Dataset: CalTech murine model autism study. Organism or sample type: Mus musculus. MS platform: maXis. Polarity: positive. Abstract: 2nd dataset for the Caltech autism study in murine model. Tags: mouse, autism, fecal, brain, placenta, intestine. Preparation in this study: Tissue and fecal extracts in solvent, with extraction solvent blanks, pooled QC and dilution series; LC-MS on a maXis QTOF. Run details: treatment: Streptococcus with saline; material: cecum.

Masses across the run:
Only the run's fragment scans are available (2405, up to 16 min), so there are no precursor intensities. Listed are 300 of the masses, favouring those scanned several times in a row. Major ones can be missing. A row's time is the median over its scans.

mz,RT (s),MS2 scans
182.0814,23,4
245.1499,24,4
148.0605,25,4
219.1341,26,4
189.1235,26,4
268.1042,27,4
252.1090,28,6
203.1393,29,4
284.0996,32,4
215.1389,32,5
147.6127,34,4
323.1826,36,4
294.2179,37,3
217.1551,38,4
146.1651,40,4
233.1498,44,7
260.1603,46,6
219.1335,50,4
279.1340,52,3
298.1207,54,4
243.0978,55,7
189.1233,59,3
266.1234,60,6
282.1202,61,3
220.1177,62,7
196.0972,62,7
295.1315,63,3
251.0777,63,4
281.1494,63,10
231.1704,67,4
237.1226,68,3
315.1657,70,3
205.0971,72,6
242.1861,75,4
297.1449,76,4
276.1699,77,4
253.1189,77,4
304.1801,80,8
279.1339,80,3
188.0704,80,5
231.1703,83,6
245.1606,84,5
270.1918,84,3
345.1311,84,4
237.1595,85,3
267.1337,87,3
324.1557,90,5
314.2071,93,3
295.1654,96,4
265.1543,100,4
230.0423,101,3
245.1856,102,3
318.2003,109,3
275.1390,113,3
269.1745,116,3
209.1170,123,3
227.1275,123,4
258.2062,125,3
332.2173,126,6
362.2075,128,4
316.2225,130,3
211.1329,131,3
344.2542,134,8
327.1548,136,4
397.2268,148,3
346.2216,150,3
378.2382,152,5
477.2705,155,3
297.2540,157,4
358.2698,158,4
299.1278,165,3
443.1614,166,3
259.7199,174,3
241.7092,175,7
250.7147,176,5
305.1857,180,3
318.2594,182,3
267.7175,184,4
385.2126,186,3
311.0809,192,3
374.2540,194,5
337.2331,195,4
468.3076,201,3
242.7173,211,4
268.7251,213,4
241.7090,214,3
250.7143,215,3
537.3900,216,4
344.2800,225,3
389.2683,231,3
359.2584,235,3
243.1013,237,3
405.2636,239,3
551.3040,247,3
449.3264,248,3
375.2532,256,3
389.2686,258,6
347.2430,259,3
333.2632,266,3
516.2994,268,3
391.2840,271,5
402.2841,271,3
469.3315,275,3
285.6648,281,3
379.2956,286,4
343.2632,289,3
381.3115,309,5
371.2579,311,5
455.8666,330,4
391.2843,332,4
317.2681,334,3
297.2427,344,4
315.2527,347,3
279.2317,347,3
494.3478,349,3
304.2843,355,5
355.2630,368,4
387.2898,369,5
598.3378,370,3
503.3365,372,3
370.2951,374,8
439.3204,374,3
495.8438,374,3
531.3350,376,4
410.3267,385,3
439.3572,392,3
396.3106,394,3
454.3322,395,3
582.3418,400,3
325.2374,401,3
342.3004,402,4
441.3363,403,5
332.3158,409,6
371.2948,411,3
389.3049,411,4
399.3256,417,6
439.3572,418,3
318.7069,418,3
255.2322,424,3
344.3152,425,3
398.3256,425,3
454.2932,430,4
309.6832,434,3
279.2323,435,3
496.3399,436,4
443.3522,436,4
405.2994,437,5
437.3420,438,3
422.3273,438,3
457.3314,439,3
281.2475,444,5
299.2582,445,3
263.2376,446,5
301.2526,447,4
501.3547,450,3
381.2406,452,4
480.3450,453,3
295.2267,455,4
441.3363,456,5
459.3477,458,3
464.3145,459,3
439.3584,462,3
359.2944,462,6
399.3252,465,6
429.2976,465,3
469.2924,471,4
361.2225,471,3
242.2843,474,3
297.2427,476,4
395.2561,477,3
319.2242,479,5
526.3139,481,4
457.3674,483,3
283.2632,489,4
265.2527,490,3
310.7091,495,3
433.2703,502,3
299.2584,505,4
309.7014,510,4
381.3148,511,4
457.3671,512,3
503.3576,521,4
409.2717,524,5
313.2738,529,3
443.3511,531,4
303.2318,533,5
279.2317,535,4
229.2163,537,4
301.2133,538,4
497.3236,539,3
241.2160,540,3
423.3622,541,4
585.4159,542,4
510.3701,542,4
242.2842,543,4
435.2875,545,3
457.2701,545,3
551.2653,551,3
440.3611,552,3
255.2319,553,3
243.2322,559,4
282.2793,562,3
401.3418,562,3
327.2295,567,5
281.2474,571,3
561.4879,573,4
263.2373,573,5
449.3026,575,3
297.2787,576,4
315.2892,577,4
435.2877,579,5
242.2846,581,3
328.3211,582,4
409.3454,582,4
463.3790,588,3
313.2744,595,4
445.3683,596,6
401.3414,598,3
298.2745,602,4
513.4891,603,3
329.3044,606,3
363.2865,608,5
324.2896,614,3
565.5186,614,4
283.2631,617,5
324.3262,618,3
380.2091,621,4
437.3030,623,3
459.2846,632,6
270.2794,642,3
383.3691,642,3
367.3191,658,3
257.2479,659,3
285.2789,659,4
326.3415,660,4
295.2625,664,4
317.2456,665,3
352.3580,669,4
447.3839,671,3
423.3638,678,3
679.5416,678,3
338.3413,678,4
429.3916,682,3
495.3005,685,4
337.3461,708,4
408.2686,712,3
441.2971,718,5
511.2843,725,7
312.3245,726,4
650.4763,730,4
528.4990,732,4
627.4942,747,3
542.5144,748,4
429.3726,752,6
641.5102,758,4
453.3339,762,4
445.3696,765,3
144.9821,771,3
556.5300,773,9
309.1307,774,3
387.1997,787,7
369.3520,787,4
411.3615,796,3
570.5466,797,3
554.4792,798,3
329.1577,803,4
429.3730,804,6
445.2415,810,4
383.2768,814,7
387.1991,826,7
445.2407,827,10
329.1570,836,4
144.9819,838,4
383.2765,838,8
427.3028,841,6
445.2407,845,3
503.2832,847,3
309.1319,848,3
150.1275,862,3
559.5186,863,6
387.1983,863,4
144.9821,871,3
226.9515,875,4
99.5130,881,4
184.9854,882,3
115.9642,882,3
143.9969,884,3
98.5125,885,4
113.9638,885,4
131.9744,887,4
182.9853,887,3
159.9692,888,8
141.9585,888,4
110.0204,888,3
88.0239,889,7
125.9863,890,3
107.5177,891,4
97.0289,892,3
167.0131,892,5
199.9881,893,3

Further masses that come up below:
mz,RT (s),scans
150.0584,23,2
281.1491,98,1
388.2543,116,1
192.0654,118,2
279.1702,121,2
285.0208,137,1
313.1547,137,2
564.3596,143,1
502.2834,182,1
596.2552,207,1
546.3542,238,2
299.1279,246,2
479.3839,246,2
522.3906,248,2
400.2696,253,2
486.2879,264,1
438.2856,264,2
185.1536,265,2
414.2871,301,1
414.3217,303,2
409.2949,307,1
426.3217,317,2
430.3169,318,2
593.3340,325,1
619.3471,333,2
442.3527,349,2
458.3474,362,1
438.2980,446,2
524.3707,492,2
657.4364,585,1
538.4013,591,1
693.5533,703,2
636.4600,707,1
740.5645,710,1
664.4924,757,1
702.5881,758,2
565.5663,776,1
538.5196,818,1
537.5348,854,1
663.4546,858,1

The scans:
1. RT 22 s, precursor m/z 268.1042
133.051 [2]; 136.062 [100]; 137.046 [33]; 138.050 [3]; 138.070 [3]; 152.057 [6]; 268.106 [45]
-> [M+H]+ of C10H13N5O4, probably Adenosine, Nc1ncnc2c1ncn2C1OC(CO)C(O)C1O.
Peaks:
- m/z 268.106 C10H14N5O4+ precursor
- m/z 152.057 C5H6N5O+
- m/z 137.046 C5H5N4O+
- m/z 136.062 C5H6N5+ protonated adenine
Possible structures for C10H13N5O4 [M+H]+ (probability):
- Adenosine, Nc1ncnc2c1ncn2C1OC(CO)C(O)C1O (89%)
- something else (11%)

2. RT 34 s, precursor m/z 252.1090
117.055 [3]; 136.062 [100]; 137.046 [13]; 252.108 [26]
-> [M+H]+ of C10H13N5O3; best candidate, uncertain: Deoxyadenosine, Nc1ncnc2c1ncn2C1CC(O)C(CO)O1.
Peaks:
- m/z 252.108 C10H14N5O3+ precursor
- m/z 137.046 C5H5N4O+
- m/z 136.062 C5H6N5+
Possible structures for C10H13N5O3 [M+H]+ (probability):
- Deoxyadenosine, Nc1ncnc2c1ncn2C1CC(O)C(CO)O1 (55%)
- 5'-deoxyadenosine, CC1OC(n2cnc3c(N)ncnc32)C(O)C1O (5%)
- something else (40%)

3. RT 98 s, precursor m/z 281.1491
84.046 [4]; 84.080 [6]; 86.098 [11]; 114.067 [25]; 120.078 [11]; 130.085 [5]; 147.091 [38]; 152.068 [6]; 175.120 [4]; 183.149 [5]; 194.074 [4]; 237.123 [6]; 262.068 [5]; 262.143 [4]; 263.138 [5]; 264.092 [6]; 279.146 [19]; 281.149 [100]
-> [M+H]+ of C14H20N2O4; a weak lead is Tyrosyl-Valine, CC(C)C(NC(=O)C(N)Cc1ccc(O)cc1)C(=O)O or something close to it. A better scan would help confirm this.
Peaks:
- m/z 281.149 C14H21N2O4+ precursor
- m/z 263.138 C14H19N2O3+ loss of H2O
- m/z 237.123 C12H17N2O3+ loss of C2H4O
- m/z 183.149 C10H19N2O+ loss of C4H2O3
- m/z 147.091 C9H11N2+
- m/z 84.080 C5H10N+
Possible structures for C14H20N2O4 [M+H]+ (probability):
- Tyrosyl-Valine, CC(C)C(NC(=O)C(N)Cc1ccc(O)cc1)C(=O)O (19%)
- CCCC(NC(=O)C(N)Cc1ccc(O)cc1)C(=O)O (in silico) (4%)
- something else (77%)

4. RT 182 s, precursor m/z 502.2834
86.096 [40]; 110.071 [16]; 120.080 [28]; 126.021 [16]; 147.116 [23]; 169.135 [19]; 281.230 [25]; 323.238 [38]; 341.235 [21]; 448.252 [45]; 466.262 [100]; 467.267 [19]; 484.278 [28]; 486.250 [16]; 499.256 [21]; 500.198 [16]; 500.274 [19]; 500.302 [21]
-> [M+H]+ of C25H43NO7S; a weak lead is CC(CC(=O)NCCS(=O)(=O)O)C1CCC2C3C(O)CC4CC(O)CCC4(C)C3CC(O)C12C or something close to it.
Peaks:
- m/z 486.250 C24H40NO7S+ loss of CH4
- m/z 466.262 C25H40NO5S+ loss of 2 H2O
- m/z 448.252 C25H38NO4S+ loss of 3 H2O
- m/z 341.235 C22H31NO2+•
- m/z 323.238 C23H31O+
- m/z 281.230 C18H33S+
- m/z 126.021 C2H8NO3S+
- m/z 120.080 C8H10N+
- m/z 86.096 C5H12N+
Possible structures for C25H43NO7S [M+H]+ (probability):
- CC(CC(=O)NCCS(=O)(=O)O)C1CCC2C3C(O)CC4CC(O)CCC4(C)C3CC(O)C12C (15%)
- CC12CCC(O)CC1CC(O)C1C2CC(O)C2(C)C(CCCC(=O)NCCS(=O)(=O)O)CCC12 (5%)
- something else (80%)

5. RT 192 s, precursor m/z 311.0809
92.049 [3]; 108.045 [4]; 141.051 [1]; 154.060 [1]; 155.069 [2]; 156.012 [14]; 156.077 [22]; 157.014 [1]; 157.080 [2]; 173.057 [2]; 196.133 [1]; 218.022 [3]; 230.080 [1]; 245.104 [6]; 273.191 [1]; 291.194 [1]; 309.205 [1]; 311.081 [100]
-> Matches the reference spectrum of Sulfadimethoxine. Formula C12H14N4O4S, ion [M+H]+, structure COc1cc(NS(=O)(=O)c2ccc(N)cc2)nc(OC)n1. Alternative with the same formula: Sulfadoxine (COc1ncnc(NS(=O)(=O)c2ccc(N)cc2)c1OC).
Peaks:
- m/z 311.081 C12H15N4O4S+ precursor
- m/z 245.104 C12H13N4O2+ loss of H2O2S
- m/z 156.077 C6H10N3O2+
- m/z 156.012 C6H6NO2S+
- m/z 155.069 C6H9N3O2+•
- m/z 108.045 C6H6NO+
- m/z 92.049 C6H6N+

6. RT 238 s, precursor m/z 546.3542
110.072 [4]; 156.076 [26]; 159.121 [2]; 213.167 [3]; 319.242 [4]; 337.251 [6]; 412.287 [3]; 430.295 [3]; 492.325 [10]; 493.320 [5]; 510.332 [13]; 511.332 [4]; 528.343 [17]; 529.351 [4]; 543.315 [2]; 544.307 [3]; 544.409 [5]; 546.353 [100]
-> [M+H]+ of C30H47N3O6. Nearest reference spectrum His-CA, CC(CCC(=O)NC(Cc1c[nH]cn1)C(=O)O)C1CCC2C3C(O)CC4CC(O)CCC4(C)C3CC(O)C12C; the fit is partial, so an isomer is as likely.
Peaks:
- m/z 546.353 C30H48N3O6+ precursor
- m/z 529.351 C30H47N3O5+•
- m/z 528.343 C30H46N3O5+ loss of H2O
- m/z 510.332 C30H44N3O4+ loss of 2 H2O
- m/z 492.325 C30H42N3O3+ loss of 3 H2O
- m/z 319.242 C24H31+
- m/z 156.076 C6H10N3O2+

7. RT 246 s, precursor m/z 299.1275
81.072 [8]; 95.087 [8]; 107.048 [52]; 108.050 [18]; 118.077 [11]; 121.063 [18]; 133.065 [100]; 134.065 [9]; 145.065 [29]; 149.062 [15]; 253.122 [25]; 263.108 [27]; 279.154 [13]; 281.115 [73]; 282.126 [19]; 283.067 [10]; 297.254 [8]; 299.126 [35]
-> [M+H]+ of C18H18O4; best candidate, uncertain: Enterolactone, O=C1OCC(Cc2cccc(O)c2)C1Cc1cccc(O)c1.

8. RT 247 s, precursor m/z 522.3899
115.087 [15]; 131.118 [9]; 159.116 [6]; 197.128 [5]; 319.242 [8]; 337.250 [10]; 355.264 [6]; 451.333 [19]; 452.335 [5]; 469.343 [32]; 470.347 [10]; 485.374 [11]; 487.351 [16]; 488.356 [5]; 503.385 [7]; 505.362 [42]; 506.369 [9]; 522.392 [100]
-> [M+H]+ of C29H51N3O5; a weak lead is CC(CCC(=O)NCCCCNC(N)=O)C1CCC2C3C(O)C(O)C4CC(O)CCC4(C)C3CCC12C or something close to it.
Peaks:
- m/z 522.392 C29H52N3O5+ precursor
- m/z 505.362 C29H49N2O5+ loss of NH3
- m/z 469.343 C29H45N2O3+ loss of 2 H2O + NH3
- m/z 451.333 C29H43N2O2+
- m/z 337.250 C19H33N2O3+
- m/z 197.128 C10H17N2O2+
- m/z 131.118 C6H15N2O+
- m/z 115.087 C5H11N2O+
Possible structures for C29H51N3O5 [M+H]+ (probability):
- CC(CCC(=O)NCCCCNC(N)=O)C1CCC2C3C(O)C(O)C4CC(O)CCC4(C)C3CCC12C (39%)
- something else (61%)

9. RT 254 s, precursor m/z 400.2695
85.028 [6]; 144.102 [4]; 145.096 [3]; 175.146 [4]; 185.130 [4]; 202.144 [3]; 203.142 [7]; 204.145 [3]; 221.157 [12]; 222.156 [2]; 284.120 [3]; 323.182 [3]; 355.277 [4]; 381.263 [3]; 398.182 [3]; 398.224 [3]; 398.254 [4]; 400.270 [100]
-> Level 3: CAR 14:2;O2 | C21H37NO6 | [M+H]+. The places of the oxygens and of any double bond are not determined.
Peaks:
- m/z 400.270 C21H38NO6+ precursor
- m/z 202.144 C10H20NO3+
- m/z 144.102 C7H14NO2+
- m/z 85.028 C4H5O2+

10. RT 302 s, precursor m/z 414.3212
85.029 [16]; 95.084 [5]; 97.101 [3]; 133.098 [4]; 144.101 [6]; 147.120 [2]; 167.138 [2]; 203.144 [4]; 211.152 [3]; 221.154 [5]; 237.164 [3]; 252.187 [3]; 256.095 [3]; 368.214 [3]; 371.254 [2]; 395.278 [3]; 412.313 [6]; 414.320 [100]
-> Fragments are those of a acylcarnitine. Mass fits CAR 16:1;O, C23H43NO5, as [M+H]+. The places of the oxygens and of any double bond are not determined.
Peaks:
- m/z 414.320 C23H44NO5+ precursor
- m/z 221.154 C14H21O2+
- m/z 203.144 C14H19O+
- m/z 144.101 C7H14NO2+
- m/z 97.101 C7H13+
- m/z 85.029 C4H5O2+

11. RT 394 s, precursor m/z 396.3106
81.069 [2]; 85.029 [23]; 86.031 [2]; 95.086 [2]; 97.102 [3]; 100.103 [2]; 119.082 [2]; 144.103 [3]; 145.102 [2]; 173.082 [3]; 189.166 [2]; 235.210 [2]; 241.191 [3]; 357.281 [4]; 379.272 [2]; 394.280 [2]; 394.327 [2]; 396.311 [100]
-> Fragments are those of a acylcarnitine. Mass fits CAR 16:2, C23H41NO4, as [M+H]+. Double-bond position and branching are not determined.
Peaks:
- m/z 396.311 C23H42NO4+ precursor
- m/z 145.102 C11H13+
- m/z 97.102 C7H13+
- m/z 95.086 C7H11+
- m/z 85.029 C4H5O2+
- m/z 81.069 C6H9+

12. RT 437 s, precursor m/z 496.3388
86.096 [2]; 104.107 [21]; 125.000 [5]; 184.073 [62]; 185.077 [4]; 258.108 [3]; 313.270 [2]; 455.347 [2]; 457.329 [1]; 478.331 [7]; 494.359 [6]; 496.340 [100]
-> Lipid: LPC 16:0 (C24H50NO7P, [M+H]+).
Peaks:
- m/z 496.340 C24H51NO7P+ precursor
- m/z 478.331 C24H49NO6P+ loss of H2O
- m/z 184.073 C5H15NO4P+
- m/z 125.000 C2H6O4P+
- m/z 104.107 C5H14NO+

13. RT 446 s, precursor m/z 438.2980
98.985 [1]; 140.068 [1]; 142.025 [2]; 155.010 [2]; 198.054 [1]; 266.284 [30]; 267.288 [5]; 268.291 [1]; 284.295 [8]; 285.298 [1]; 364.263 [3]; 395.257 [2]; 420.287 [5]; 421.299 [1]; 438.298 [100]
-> C21H44NO6P, [M+H]+: LPE O-16:1 or an isomer (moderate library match).
Peaks:
- m/z 438.298 C21H45NO6P+ precursor
- m/z 420.287 C21H43NO5P+ loss of H2O
- m/z 364.263 C18H39NO4P+ loss of C3H6O2
- m/z 284.295 C18H38NO+
- m/z 266.284 C18H36N+
- m/z 155.010 C3H8O5P+
- m/z 98.985 H4O4P+

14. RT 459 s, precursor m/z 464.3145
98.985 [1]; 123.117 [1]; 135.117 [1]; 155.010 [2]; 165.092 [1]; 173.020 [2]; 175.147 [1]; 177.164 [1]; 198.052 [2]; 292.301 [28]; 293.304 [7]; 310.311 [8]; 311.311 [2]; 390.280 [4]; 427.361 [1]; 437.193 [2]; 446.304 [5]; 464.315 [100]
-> Tentative: LPE O-18:2 (C23H46NO6P, [M+H]+).
Peaks:
- m/z 464.315 C23H47NO6P+ precursor
- m/z 446.304 C23H45NO5P+ loss of H2O
- m/z 310.311 C20H40NO+
- m/z 292.301 C20H38N+
- m/z 198.052 C5H13NO5P+
- m/z 175.147 C13H19+
- m/z 155.010 C3H8O5P+

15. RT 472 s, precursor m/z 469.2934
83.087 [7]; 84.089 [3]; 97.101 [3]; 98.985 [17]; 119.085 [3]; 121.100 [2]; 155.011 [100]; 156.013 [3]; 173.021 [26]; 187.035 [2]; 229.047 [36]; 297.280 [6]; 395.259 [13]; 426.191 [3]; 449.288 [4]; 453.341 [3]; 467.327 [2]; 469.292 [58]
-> Lipid LPG O-16:1 (C22H45O8P, [M+H]+); chains and positions are not fixed.
Peaks:
- m/z 469.292 C22H46O8P+ precursor
- m/z 297.280 C19H37O2+
- m/z 229.047 C6H14O7P+
- m/z 173.021 C3H10O6P+
- m/z 155.011 C3H8O5P+
- m/z 98.985 H4O4P+

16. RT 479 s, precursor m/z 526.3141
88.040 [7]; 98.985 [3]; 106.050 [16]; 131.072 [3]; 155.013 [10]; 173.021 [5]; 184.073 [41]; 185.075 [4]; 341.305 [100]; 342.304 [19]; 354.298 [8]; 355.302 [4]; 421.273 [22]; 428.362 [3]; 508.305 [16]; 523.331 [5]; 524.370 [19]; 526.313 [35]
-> Lipid LPS 18:0 (C24H48NO9P, [M+H]+); chains and positions are not fixed.
Peaks:
- m/z 526.313 C24H49NO9P+ precursor
- m/z 508.305 C24H47NO8P+ loss of H2O
- m/z 421.273 C21H42O6P+
- m/z 341.305 C21H41O3+
- m/z 184.073 C5H15NO4P+
- m/z 173.021 C3H10O6P+
- m/z 106.050 C3H8NO3+
- m/z 88.040 C3H6NO2+

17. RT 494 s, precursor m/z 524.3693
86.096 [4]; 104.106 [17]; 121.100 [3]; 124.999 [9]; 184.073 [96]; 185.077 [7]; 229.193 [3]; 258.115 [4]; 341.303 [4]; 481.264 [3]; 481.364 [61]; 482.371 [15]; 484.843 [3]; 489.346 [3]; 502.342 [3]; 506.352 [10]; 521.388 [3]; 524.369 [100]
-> Lipid: LPC 18:0 (C26H54NO7P, [M+H]+). Branching and the place of the chain on the backbone are not determined.
Peaks:
- m/z 524.369 C26H55NO7P+ precursor
- m/z 481.364 C25H54O6P+ loss of HNCO
- m/z 184.073 C5H15NO4P+
- m/z 124.999 C2H6O4P+
- m/z 86.096 C5H12N+

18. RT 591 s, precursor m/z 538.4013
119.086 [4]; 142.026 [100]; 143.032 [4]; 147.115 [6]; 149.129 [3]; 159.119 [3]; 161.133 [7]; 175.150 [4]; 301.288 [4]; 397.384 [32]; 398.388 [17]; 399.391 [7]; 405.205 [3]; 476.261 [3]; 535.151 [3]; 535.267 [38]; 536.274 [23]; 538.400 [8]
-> Likely CCC(CCC(C)C1CCC2C3CC=C4CC(OP(=O)(O)OCCN)CCC4(C)C3CCC12C)C(C)C or a close isomer (C31H56NO4P, [M+H]+).
Peaks:
- m/z 538.400 C31H57NO4P+ precursor
- m/z 397.384 C29H49+
- m/z 301.288 C22H37+
- m/z 161.133 C12H17+
- m/z 142.026 C2H9NO4P+
- m/z 119.086 C9H11+
Possible structures for C31H56NO4P [M+H]+ (probability):
- CCC(CCC(C)C1CCC2C3CC=C4CC(OP(=O)(O)OCCN)CCC4(C)C3CCC12C)C(C)C (38%)
- something else (62%)

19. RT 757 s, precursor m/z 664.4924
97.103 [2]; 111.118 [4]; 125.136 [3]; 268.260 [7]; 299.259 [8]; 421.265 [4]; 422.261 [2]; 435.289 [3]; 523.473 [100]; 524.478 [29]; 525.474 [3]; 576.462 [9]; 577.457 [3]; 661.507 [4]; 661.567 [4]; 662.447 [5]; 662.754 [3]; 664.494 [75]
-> Fragments are those of a phosphatidylethanolamine. Mass fits PE 30:0, C35H70NO8P, as [M+H]+.
Peaks:
- m/z 664.494 C35H71NO8P+ precursor
- m/z 576.462 C35H62NO5+
- m/z 523.473 C33H63O4+
- m/z 299.259 C18H35O3+

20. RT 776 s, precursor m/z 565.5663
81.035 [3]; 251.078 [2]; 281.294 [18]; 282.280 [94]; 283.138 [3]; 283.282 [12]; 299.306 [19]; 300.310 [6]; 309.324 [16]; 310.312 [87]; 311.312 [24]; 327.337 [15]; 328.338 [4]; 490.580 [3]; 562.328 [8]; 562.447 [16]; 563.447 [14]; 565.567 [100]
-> Likely N-[2-(hexadecanoylamino)ethyl]octadecanamide, CCCCCCCCCCCCCCCCCC(=O)NCCNC(=O)CCCCCCCCCCCCCCC or a close isomer (C36H72N2O2, [M+H]+). Likely class: Fatty Acyls. A better scan would help confirm this.
Peaks:
- m/z 565.567 C36H73N2O2+ precursor
- m/z 327.337 C20H43N2O+
- m/z 310.312 C20H40NO+
- m/z 299.306 C18H39N2O+
- m/z 282.280 C18H36NO+
- m/z 281.294 C18H37N2+

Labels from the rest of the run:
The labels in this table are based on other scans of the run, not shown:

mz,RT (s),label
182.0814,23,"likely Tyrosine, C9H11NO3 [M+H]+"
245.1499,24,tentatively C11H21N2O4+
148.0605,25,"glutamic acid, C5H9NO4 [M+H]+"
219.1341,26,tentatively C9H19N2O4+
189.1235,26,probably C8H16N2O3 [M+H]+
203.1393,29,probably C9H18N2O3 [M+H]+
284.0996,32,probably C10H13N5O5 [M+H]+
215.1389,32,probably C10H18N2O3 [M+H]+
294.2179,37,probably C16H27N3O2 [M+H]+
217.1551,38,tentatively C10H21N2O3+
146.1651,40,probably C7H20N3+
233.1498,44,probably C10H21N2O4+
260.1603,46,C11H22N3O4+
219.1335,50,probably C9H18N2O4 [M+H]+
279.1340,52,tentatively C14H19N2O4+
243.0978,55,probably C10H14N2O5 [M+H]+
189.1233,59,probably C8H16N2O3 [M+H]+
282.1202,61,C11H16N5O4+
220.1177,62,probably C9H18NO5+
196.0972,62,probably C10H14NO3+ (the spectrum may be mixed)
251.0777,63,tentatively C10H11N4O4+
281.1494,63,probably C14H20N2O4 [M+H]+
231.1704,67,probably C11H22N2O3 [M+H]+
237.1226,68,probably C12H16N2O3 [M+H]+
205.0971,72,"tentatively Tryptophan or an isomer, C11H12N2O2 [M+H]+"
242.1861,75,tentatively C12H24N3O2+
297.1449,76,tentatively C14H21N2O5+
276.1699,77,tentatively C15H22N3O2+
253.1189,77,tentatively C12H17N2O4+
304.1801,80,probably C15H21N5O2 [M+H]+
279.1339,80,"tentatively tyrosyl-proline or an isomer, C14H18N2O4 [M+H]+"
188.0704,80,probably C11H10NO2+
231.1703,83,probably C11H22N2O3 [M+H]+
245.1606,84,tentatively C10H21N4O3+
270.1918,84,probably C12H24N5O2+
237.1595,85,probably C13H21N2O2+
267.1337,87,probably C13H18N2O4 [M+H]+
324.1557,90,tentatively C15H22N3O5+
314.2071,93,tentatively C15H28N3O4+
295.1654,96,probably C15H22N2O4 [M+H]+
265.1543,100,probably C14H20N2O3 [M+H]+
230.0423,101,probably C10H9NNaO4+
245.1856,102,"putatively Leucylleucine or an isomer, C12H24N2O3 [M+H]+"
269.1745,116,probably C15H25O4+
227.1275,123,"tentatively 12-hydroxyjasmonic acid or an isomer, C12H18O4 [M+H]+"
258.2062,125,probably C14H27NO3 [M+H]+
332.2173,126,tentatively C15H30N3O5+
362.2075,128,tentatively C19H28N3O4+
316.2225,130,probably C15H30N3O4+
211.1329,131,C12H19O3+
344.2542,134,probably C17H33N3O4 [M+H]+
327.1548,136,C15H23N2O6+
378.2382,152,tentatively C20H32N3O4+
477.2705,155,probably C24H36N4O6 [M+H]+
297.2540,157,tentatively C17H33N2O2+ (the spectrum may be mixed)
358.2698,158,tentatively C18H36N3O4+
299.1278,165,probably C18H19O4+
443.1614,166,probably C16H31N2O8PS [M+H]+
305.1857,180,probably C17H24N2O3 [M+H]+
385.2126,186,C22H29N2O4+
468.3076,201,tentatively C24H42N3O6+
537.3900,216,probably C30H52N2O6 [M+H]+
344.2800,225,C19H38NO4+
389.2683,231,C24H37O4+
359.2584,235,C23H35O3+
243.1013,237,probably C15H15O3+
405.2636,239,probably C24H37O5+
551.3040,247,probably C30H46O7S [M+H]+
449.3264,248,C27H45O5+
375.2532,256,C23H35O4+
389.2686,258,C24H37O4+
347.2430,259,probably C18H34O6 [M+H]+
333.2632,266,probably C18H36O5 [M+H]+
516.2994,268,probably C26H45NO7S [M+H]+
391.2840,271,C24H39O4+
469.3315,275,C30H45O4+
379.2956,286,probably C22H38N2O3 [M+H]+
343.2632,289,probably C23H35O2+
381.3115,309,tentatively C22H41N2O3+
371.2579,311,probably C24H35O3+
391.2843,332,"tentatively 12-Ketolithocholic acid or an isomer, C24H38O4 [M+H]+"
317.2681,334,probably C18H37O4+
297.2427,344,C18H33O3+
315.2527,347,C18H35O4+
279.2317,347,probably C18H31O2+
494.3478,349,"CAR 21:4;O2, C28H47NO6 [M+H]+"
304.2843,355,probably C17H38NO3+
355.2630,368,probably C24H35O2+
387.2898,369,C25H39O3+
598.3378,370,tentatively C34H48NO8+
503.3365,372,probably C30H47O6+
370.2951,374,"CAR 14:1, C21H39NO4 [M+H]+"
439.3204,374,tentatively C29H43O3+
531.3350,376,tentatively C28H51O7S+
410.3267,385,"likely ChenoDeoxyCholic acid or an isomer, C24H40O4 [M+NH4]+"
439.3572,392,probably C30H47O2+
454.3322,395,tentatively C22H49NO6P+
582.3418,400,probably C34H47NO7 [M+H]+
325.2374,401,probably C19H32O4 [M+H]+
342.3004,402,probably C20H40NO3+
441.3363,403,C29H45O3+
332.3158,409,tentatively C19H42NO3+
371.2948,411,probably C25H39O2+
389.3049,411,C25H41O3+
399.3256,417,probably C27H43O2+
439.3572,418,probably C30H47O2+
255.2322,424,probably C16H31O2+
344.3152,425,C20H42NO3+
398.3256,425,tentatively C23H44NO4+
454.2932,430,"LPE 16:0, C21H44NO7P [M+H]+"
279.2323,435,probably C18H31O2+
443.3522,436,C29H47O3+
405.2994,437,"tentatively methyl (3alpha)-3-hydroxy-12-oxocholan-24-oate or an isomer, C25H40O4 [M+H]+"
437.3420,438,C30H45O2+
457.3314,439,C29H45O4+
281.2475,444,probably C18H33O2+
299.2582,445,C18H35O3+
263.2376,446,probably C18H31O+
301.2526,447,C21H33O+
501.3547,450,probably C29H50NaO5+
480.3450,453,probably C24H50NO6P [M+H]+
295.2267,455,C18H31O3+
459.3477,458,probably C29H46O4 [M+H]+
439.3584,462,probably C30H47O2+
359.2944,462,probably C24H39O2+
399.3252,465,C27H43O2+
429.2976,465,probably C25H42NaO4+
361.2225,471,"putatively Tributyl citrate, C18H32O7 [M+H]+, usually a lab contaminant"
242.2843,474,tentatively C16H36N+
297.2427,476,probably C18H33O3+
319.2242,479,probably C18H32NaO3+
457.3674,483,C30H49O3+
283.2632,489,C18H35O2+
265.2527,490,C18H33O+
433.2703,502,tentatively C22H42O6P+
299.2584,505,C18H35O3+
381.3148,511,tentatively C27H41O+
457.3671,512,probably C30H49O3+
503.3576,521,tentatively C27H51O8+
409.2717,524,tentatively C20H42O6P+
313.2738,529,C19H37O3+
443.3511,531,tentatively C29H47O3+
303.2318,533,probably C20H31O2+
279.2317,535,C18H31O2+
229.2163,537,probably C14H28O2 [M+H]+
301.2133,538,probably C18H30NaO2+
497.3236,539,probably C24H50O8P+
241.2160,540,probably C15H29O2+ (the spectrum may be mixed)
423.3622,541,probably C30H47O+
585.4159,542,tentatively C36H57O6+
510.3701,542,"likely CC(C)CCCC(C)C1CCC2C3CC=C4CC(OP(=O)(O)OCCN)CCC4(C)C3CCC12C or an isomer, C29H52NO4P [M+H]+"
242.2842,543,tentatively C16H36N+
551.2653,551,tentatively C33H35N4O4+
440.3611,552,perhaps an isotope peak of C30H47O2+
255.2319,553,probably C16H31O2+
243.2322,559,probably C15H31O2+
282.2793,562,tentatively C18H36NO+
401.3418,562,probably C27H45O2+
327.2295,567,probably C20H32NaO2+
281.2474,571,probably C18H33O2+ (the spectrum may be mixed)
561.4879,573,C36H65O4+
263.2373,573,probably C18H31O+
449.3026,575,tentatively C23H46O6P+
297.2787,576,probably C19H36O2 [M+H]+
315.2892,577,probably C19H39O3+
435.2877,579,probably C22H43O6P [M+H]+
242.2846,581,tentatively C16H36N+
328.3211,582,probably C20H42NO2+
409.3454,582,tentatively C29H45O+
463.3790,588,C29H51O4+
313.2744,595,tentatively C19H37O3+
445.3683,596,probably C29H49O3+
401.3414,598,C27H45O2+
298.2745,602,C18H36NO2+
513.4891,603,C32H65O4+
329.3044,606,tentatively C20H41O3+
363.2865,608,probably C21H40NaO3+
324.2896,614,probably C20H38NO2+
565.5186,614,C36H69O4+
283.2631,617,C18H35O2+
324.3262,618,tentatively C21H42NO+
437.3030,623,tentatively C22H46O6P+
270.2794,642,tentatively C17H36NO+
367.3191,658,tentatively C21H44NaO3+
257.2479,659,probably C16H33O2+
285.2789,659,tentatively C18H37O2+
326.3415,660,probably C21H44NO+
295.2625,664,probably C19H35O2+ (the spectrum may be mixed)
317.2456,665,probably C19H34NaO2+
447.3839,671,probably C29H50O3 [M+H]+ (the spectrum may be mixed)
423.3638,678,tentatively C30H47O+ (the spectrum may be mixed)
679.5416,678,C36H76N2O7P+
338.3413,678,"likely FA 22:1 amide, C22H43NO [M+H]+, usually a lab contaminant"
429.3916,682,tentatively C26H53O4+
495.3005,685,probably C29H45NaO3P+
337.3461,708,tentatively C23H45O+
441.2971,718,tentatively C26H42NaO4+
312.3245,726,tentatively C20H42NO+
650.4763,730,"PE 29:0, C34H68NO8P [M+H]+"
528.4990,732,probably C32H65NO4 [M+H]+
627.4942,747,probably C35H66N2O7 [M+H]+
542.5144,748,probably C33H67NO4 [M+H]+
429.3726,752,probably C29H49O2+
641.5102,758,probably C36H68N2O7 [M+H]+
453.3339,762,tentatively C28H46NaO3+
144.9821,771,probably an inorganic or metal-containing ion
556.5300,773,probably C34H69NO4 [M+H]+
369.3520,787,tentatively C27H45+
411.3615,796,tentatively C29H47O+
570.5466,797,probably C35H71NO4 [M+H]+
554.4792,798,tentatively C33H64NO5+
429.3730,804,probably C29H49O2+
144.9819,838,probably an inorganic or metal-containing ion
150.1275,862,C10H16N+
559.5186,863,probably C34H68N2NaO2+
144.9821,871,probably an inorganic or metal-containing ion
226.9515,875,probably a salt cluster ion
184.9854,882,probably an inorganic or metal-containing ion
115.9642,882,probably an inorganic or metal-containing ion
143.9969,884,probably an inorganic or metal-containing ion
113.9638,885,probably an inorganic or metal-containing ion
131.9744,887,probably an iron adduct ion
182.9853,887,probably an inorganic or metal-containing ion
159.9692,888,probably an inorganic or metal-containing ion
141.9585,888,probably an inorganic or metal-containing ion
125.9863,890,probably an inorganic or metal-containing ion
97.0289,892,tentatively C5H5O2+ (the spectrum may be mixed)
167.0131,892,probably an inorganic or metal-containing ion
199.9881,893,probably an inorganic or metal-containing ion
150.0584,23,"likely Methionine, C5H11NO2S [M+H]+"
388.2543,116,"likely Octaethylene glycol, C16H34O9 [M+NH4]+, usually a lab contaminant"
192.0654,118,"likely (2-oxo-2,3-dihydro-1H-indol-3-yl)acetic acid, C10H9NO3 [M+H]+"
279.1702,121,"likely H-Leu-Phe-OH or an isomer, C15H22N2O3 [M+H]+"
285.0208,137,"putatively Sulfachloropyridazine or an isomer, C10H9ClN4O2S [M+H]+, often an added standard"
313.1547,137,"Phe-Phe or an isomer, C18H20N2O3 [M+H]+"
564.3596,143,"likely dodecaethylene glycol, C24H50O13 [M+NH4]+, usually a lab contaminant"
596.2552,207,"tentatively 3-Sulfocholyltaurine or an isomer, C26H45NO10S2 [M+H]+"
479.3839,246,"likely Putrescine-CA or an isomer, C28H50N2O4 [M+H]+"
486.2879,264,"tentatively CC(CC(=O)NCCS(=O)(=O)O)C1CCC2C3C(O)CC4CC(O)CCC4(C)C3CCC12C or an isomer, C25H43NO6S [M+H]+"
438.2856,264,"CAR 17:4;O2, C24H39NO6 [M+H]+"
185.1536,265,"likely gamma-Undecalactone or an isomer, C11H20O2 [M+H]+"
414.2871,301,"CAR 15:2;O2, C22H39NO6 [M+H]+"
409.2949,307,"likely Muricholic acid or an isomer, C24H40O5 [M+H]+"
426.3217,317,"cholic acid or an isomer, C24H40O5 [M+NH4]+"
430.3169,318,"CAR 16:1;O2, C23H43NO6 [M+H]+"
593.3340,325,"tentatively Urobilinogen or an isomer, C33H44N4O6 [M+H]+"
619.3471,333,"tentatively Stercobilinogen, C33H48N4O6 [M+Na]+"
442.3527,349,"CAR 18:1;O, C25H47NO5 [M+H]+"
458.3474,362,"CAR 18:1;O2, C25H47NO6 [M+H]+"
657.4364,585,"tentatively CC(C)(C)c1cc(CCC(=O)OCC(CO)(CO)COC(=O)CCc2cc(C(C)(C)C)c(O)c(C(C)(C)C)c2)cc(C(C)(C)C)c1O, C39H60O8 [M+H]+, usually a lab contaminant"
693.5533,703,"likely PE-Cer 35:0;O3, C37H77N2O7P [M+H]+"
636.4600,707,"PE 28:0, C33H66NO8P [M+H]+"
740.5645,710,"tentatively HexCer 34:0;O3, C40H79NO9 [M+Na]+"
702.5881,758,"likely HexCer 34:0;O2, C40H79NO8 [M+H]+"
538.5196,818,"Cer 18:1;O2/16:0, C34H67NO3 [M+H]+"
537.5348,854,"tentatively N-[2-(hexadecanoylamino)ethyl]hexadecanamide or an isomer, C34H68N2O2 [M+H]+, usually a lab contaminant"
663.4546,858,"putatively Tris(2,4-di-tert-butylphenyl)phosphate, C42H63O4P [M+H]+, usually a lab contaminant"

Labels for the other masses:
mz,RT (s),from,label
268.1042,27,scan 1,"likely Adenosine, C10H13N5O4 [M+H]+"
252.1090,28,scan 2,"tentatively Deoxyadenosine, C10H13N5O3 [M+H]+"
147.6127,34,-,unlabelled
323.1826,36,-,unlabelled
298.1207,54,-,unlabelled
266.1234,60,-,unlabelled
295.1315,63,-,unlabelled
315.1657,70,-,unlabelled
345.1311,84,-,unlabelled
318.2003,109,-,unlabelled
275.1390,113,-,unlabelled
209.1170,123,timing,probably [M+H-H2O]+ of the molecule that gives 227.1275 (tentatively 12-hydroxyjasmonic acid or an isomer)
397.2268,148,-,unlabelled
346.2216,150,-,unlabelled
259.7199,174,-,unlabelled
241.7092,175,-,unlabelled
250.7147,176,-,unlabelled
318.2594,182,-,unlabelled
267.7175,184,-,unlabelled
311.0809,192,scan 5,"putatively Sulfadimethoxine or an isomer, C12H14N4O4S [M+H]+, often an added standard"
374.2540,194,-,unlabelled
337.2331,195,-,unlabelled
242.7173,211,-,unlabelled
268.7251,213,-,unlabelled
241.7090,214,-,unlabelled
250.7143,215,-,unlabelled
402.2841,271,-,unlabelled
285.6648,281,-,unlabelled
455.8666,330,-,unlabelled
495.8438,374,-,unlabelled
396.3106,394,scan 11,"CAR 16:2, C23H41NO4 [M+H]+"
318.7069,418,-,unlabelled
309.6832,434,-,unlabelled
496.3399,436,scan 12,"LPC 16:0, C24H50NO7P [M+H]+"
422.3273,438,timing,probably [M+NH4]+ of the molecule that gives 405.2994 (C25H40O4)
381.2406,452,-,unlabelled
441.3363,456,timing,probably [M+H-H2O]+ of the molecule that gives 459.3477 (C29H46O4)
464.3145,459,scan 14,"tentatively LPE O-18:2 or an isomer, C23H46NO6P [M+H]+"
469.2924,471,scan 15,"LPG O-16:1, C22H45O8P [M+H]+"
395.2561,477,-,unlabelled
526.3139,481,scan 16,"LPS 18:0, C24H48NO9P [M+H]+"
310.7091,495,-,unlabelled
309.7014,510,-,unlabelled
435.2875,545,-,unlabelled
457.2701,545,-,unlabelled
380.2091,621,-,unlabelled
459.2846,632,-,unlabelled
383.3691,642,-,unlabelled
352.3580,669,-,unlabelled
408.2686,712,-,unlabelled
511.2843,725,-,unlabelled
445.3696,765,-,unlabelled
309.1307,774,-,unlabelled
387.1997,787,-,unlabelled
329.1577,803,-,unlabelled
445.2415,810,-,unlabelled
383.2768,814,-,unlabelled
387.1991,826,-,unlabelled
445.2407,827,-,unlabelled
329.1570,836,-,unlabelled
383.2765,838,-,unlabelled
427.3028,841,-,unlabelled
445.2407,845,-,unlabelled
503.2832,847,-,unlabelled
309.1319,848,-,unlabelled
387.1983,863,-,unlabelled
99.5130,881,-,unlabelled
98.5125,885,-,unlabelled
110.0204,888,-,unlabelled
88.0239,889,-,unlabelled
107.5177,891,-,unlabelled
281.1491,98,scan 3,"tentatively Tyrosyl-Valine or an isomer, C14H20N2O4 [M+H]+"
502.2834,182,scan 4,"tentatively CC(CC(=O)NCCS(=O)(=O)O)C1CCC2C3C(O)CC4CC(O)CCC4(C)C3CC(O)C12C or an isomer, C25H43NO7S [M+H]+"
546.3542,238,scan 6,"tentatively His-CA or an isomer, C30H47N3O6 [M+H]+"
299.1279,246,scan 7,"tentatively Enterolactone, C18H18O4 [M+H]+"
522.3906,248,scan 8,"tentatively CC(CCC(=O)NCCCCNC(N)=O)C1CCC2C3C(O)C(O)C4CC(O)CCC4(C)C3CCC12C or an isomer, C29H51N3O5 [M+H]+"
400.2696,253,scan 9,"CAR 14:2;O2, C21H37NO6 [M+H]+"
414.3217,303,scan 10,"CAR 16:1;O, C23H43NO5 [M+H]+"
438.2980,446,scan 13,"tentatively LPE O-16:1 or an isomer, C21H44NO6P [M+H]+"
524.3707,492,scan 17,"LPC 18:0, C26H54NO7P [M+H]+"
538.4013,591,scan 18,"likely CCC(CCC(C)C1CCC2C3CC=C4CC(OP(=O)(O)OCCN)CCC4(C)C3CCC12C)C(C)C or an isomer, C31H56NO4P [M+H]+"
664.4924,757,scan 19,"PE 30:0, C35H70NO8P [M+H]+"
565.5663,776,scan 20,"likely N-[2-(hexadecanoylamino)ethyl]octadecanamide or an isomer, C36H72N2O2 [M+H]+, usually a lab contaminant"

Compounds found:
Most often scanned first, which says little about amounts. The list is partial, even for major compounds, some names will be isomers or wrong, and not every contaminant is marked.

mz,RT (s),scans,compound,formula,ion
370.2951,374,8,CAR 14:1,C21H39NO4,[M+H]+
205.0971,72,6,tentatively Tryptophan or an isomer,C11H12N2O2,[M+H]+
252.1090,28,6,tentatively Deoxyadenosine,C10H13N5O3,[M+H]+
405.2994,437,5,tentatively methyl (3alpha)-3-hydroxy-12-oxocholan-24-oate or an isomer,C25H40O4,[M+H]+
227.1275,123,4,tentatively 12-hydroxyjasmonic acid or an isomer,C12H18O4,[M+H]+
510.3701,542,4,likely CC(C)CCCC(C)C1CCC2C3CC=C4CC(OP(=O)(O)OCCN)CCC4(C)C3CCC12C or an isomer,C29H52NO4P,[M+H]+
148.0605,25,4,glutamic acid,C5H9NO4,[M+H]+
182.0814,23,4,likely Tyrosine,C9H11NO3,[M+H]+
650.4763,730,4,PE 29:0,C34H68NO8P,[M+H]+
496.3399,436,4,LPC 16:0,C24H50NO7P,[M+H]+
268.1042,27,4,likely Adenosine,C10H13N5O4,[M+H]+
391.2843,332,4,tentatively 12-Ketolithocholic acid or an isomer,C24H38O4,[M+H]+
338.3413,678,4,"likely FA 22:1 amide, usually a lab contaminant",C22H43NO,[M+H]+
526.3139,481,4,LPS 18:0,C24H48NO9P,[M+H]+
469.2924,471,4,LPG O-16:1,C22H45O8P,[M+H]+
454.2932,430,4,LPE 16:0,C21H44NO7P,[M+H]+
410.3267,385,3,likely ChenoDeoxyCholic acid or an isomer,C24H40O4,[M+NH4]+
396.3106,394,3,CAR 16:2,C23H41NO4,[M+H]+
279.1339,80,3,tentatively tyrosyl-proline or an isomer,C14H18N2O4,[M+H]+
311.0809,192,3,"putatively Sulfadimethoxine or an isomer, often an added standard",C12H14N4O4S,[M+H]+
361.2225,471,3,"putatively Tributyl citrate, usually a lab contaminant",C18H32O7,[M+H]+
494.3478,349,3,CAR 21:4;O2,C28H47NO6,[M+H]+
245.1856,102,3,putatively Leucylleucine or an isomer,C12H24N2O3,[M+H]+
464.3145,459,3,tentatively LPE O-18:2 or an isomer,C23H46NO6P,[M+H]+
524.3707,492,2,LPC 18:0,C26H54NO7P,[M+H]+
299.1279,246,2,tentatively Enterolactone,C18H18O4,[M+H]+
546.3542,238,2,tentatively His-CA or an isomer,C30H47N3O6,[M+H]+
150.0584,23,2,likely Methionine,C5H11NO2S,[M+H]+
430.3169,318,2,CAR 16:1;O2,C23H43NO6,[M+H]+
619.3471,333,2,tentatively Stercobilinogen,C33H48N4O6,[M+Na]+
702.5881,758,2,likely HexCer 34:0;O2,C40H79NO8,[M+H]+
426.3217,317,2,cholic acid or an isomer,C24H40O5,[M+NH4]+
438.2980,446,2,tentatively LPE O-16:1 or an isomer,C21H44NO6P,[M+H]+
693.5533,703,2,likely PE-Cer 35:0;O3,C37H77N2O7P,[M+H]+
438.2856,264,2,CAR 17:4;O2,C24H39NO6,[M+H]+
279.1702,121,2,likely H-Leu-Phe-OH or an isomer,C15H22N2O3,[M+H]+
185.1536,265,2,likely gamma-Undecalactone or an isomer,C11H20O2,[M+H]+
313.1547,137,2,Phe-Phe or an isomer,C18H20N2O3,[M+H]+
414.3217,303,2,CAR 16:1;O,C23H43NO5,[M+H]+
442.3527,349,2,CAR 18:1;O,C25H47NO5,[M+H]+
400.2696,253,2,CAR 14:2;O2,C21H37NO6,[M+H]+
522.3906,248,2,tentatively CC(CCC(=O)NCCCCNC(N)=O)C1CCC2C3C(O)C(O)C4CC(O)CCC4(C)C3CCC12C or an isomer,C29H51N3O5,[M+H]+
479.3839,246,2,likely Putrescine-CA or an isomer,C28H50N2O4,[M+H]+
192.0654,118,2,"likely (2-oxo-2,3-dihydro-1H-indol-3-yl)acetic acid",C10H9NO3,[M+H]+
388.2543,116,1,"likely Octaethylene glycol, usually a lab contaminant",C16H34O9,[M+NH4]+
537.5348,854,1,"tentatively N-[2-(hexadecanoylamino)ethyl]hexadecanamide or an isomer, usually a lab contaminant",C34H68N2O2,[M+H]+
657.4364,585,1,"tentatively CC(C)(C)c1cc(CCC(=O)OCC(CO)(CO)COC(=O)CCc2cc(C(C)(C)C)c(O)c(C(C)(C)C)c2)cc(C(C)(C)C)c1O, usually a lab contaminant",C39H60O8,[M+H]+
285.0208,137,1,"putatively Sulfachloropyridazine or an isomer, often an added standard",C10H9ClN4O2S,[M+H]+
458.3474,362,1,CAR 18:1;O2,C25H47NO6,[M+H]+
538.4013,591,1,likely CCC(CCC(C)C1CCC2C3CC=C4CC(OP(=O)(O)OCCN)CCC4(C)C3CCC12C)C(C)C or an isomer,C31H56NO4P,[M+H]+
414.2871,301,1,CAR 15:2;O2,C22H39NO6,[M+H]+
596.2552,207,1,tentatively 3-Sulfocholyltaurine or an isomer,C26H45NO10S2,[M+H]+
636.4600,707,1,PE 28:0,C33H66NO8P,[M+H]+
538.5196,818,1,Cer 18:1;O2/16:0,C34H67NO3,[M+H]+
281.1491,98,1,tentatively Tyrosyl-Valine or an isomer,C14H20N2O4,[M+H]+
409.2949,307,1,likely Muricholic acid or an isomer,C24H40O5,[M+H]+
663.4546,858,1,"putatively Tris(2,4-di-tert-butylphenyl)phosphate, usually a lab contaminant",C42H63O4P,[M+H]+
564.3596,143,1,"likely dodecaethylene glycol, usually a lab contaminant",C24H50O13,[M+NH4]+
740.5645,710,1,tentatively HexCer 34:0;O3,C40H79NO9,[M+Na]+
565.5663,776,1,"likely N-[2-(hexadecanoylamino)ethyl]octadecanamide or an isomer, usually a lab contaminant",C36H72N2O2,[M+H]+
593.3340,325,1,tentatively Urobilinogen or an isomer,C33H44N4O6,[M+H]+
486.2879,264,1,tentatively CC(CC(=O)NCCS(=O)(=O)O)C1CCC2C3C(O)CC4CC(O)CCC4(C)C3CCC12C or an isomer,C25H43NO6S,[M+H]+
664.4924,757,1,PE 30:0,C35H70NO8P,[M+H]+
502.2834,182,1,tentatively CC(CC(=O)NCCS(=O)(=O)O)C1CCC2C3C(O)CC4CC(O)CCC4(C)C3CC(O)C12C or an isomer,C25H43NO7S,[M+H]+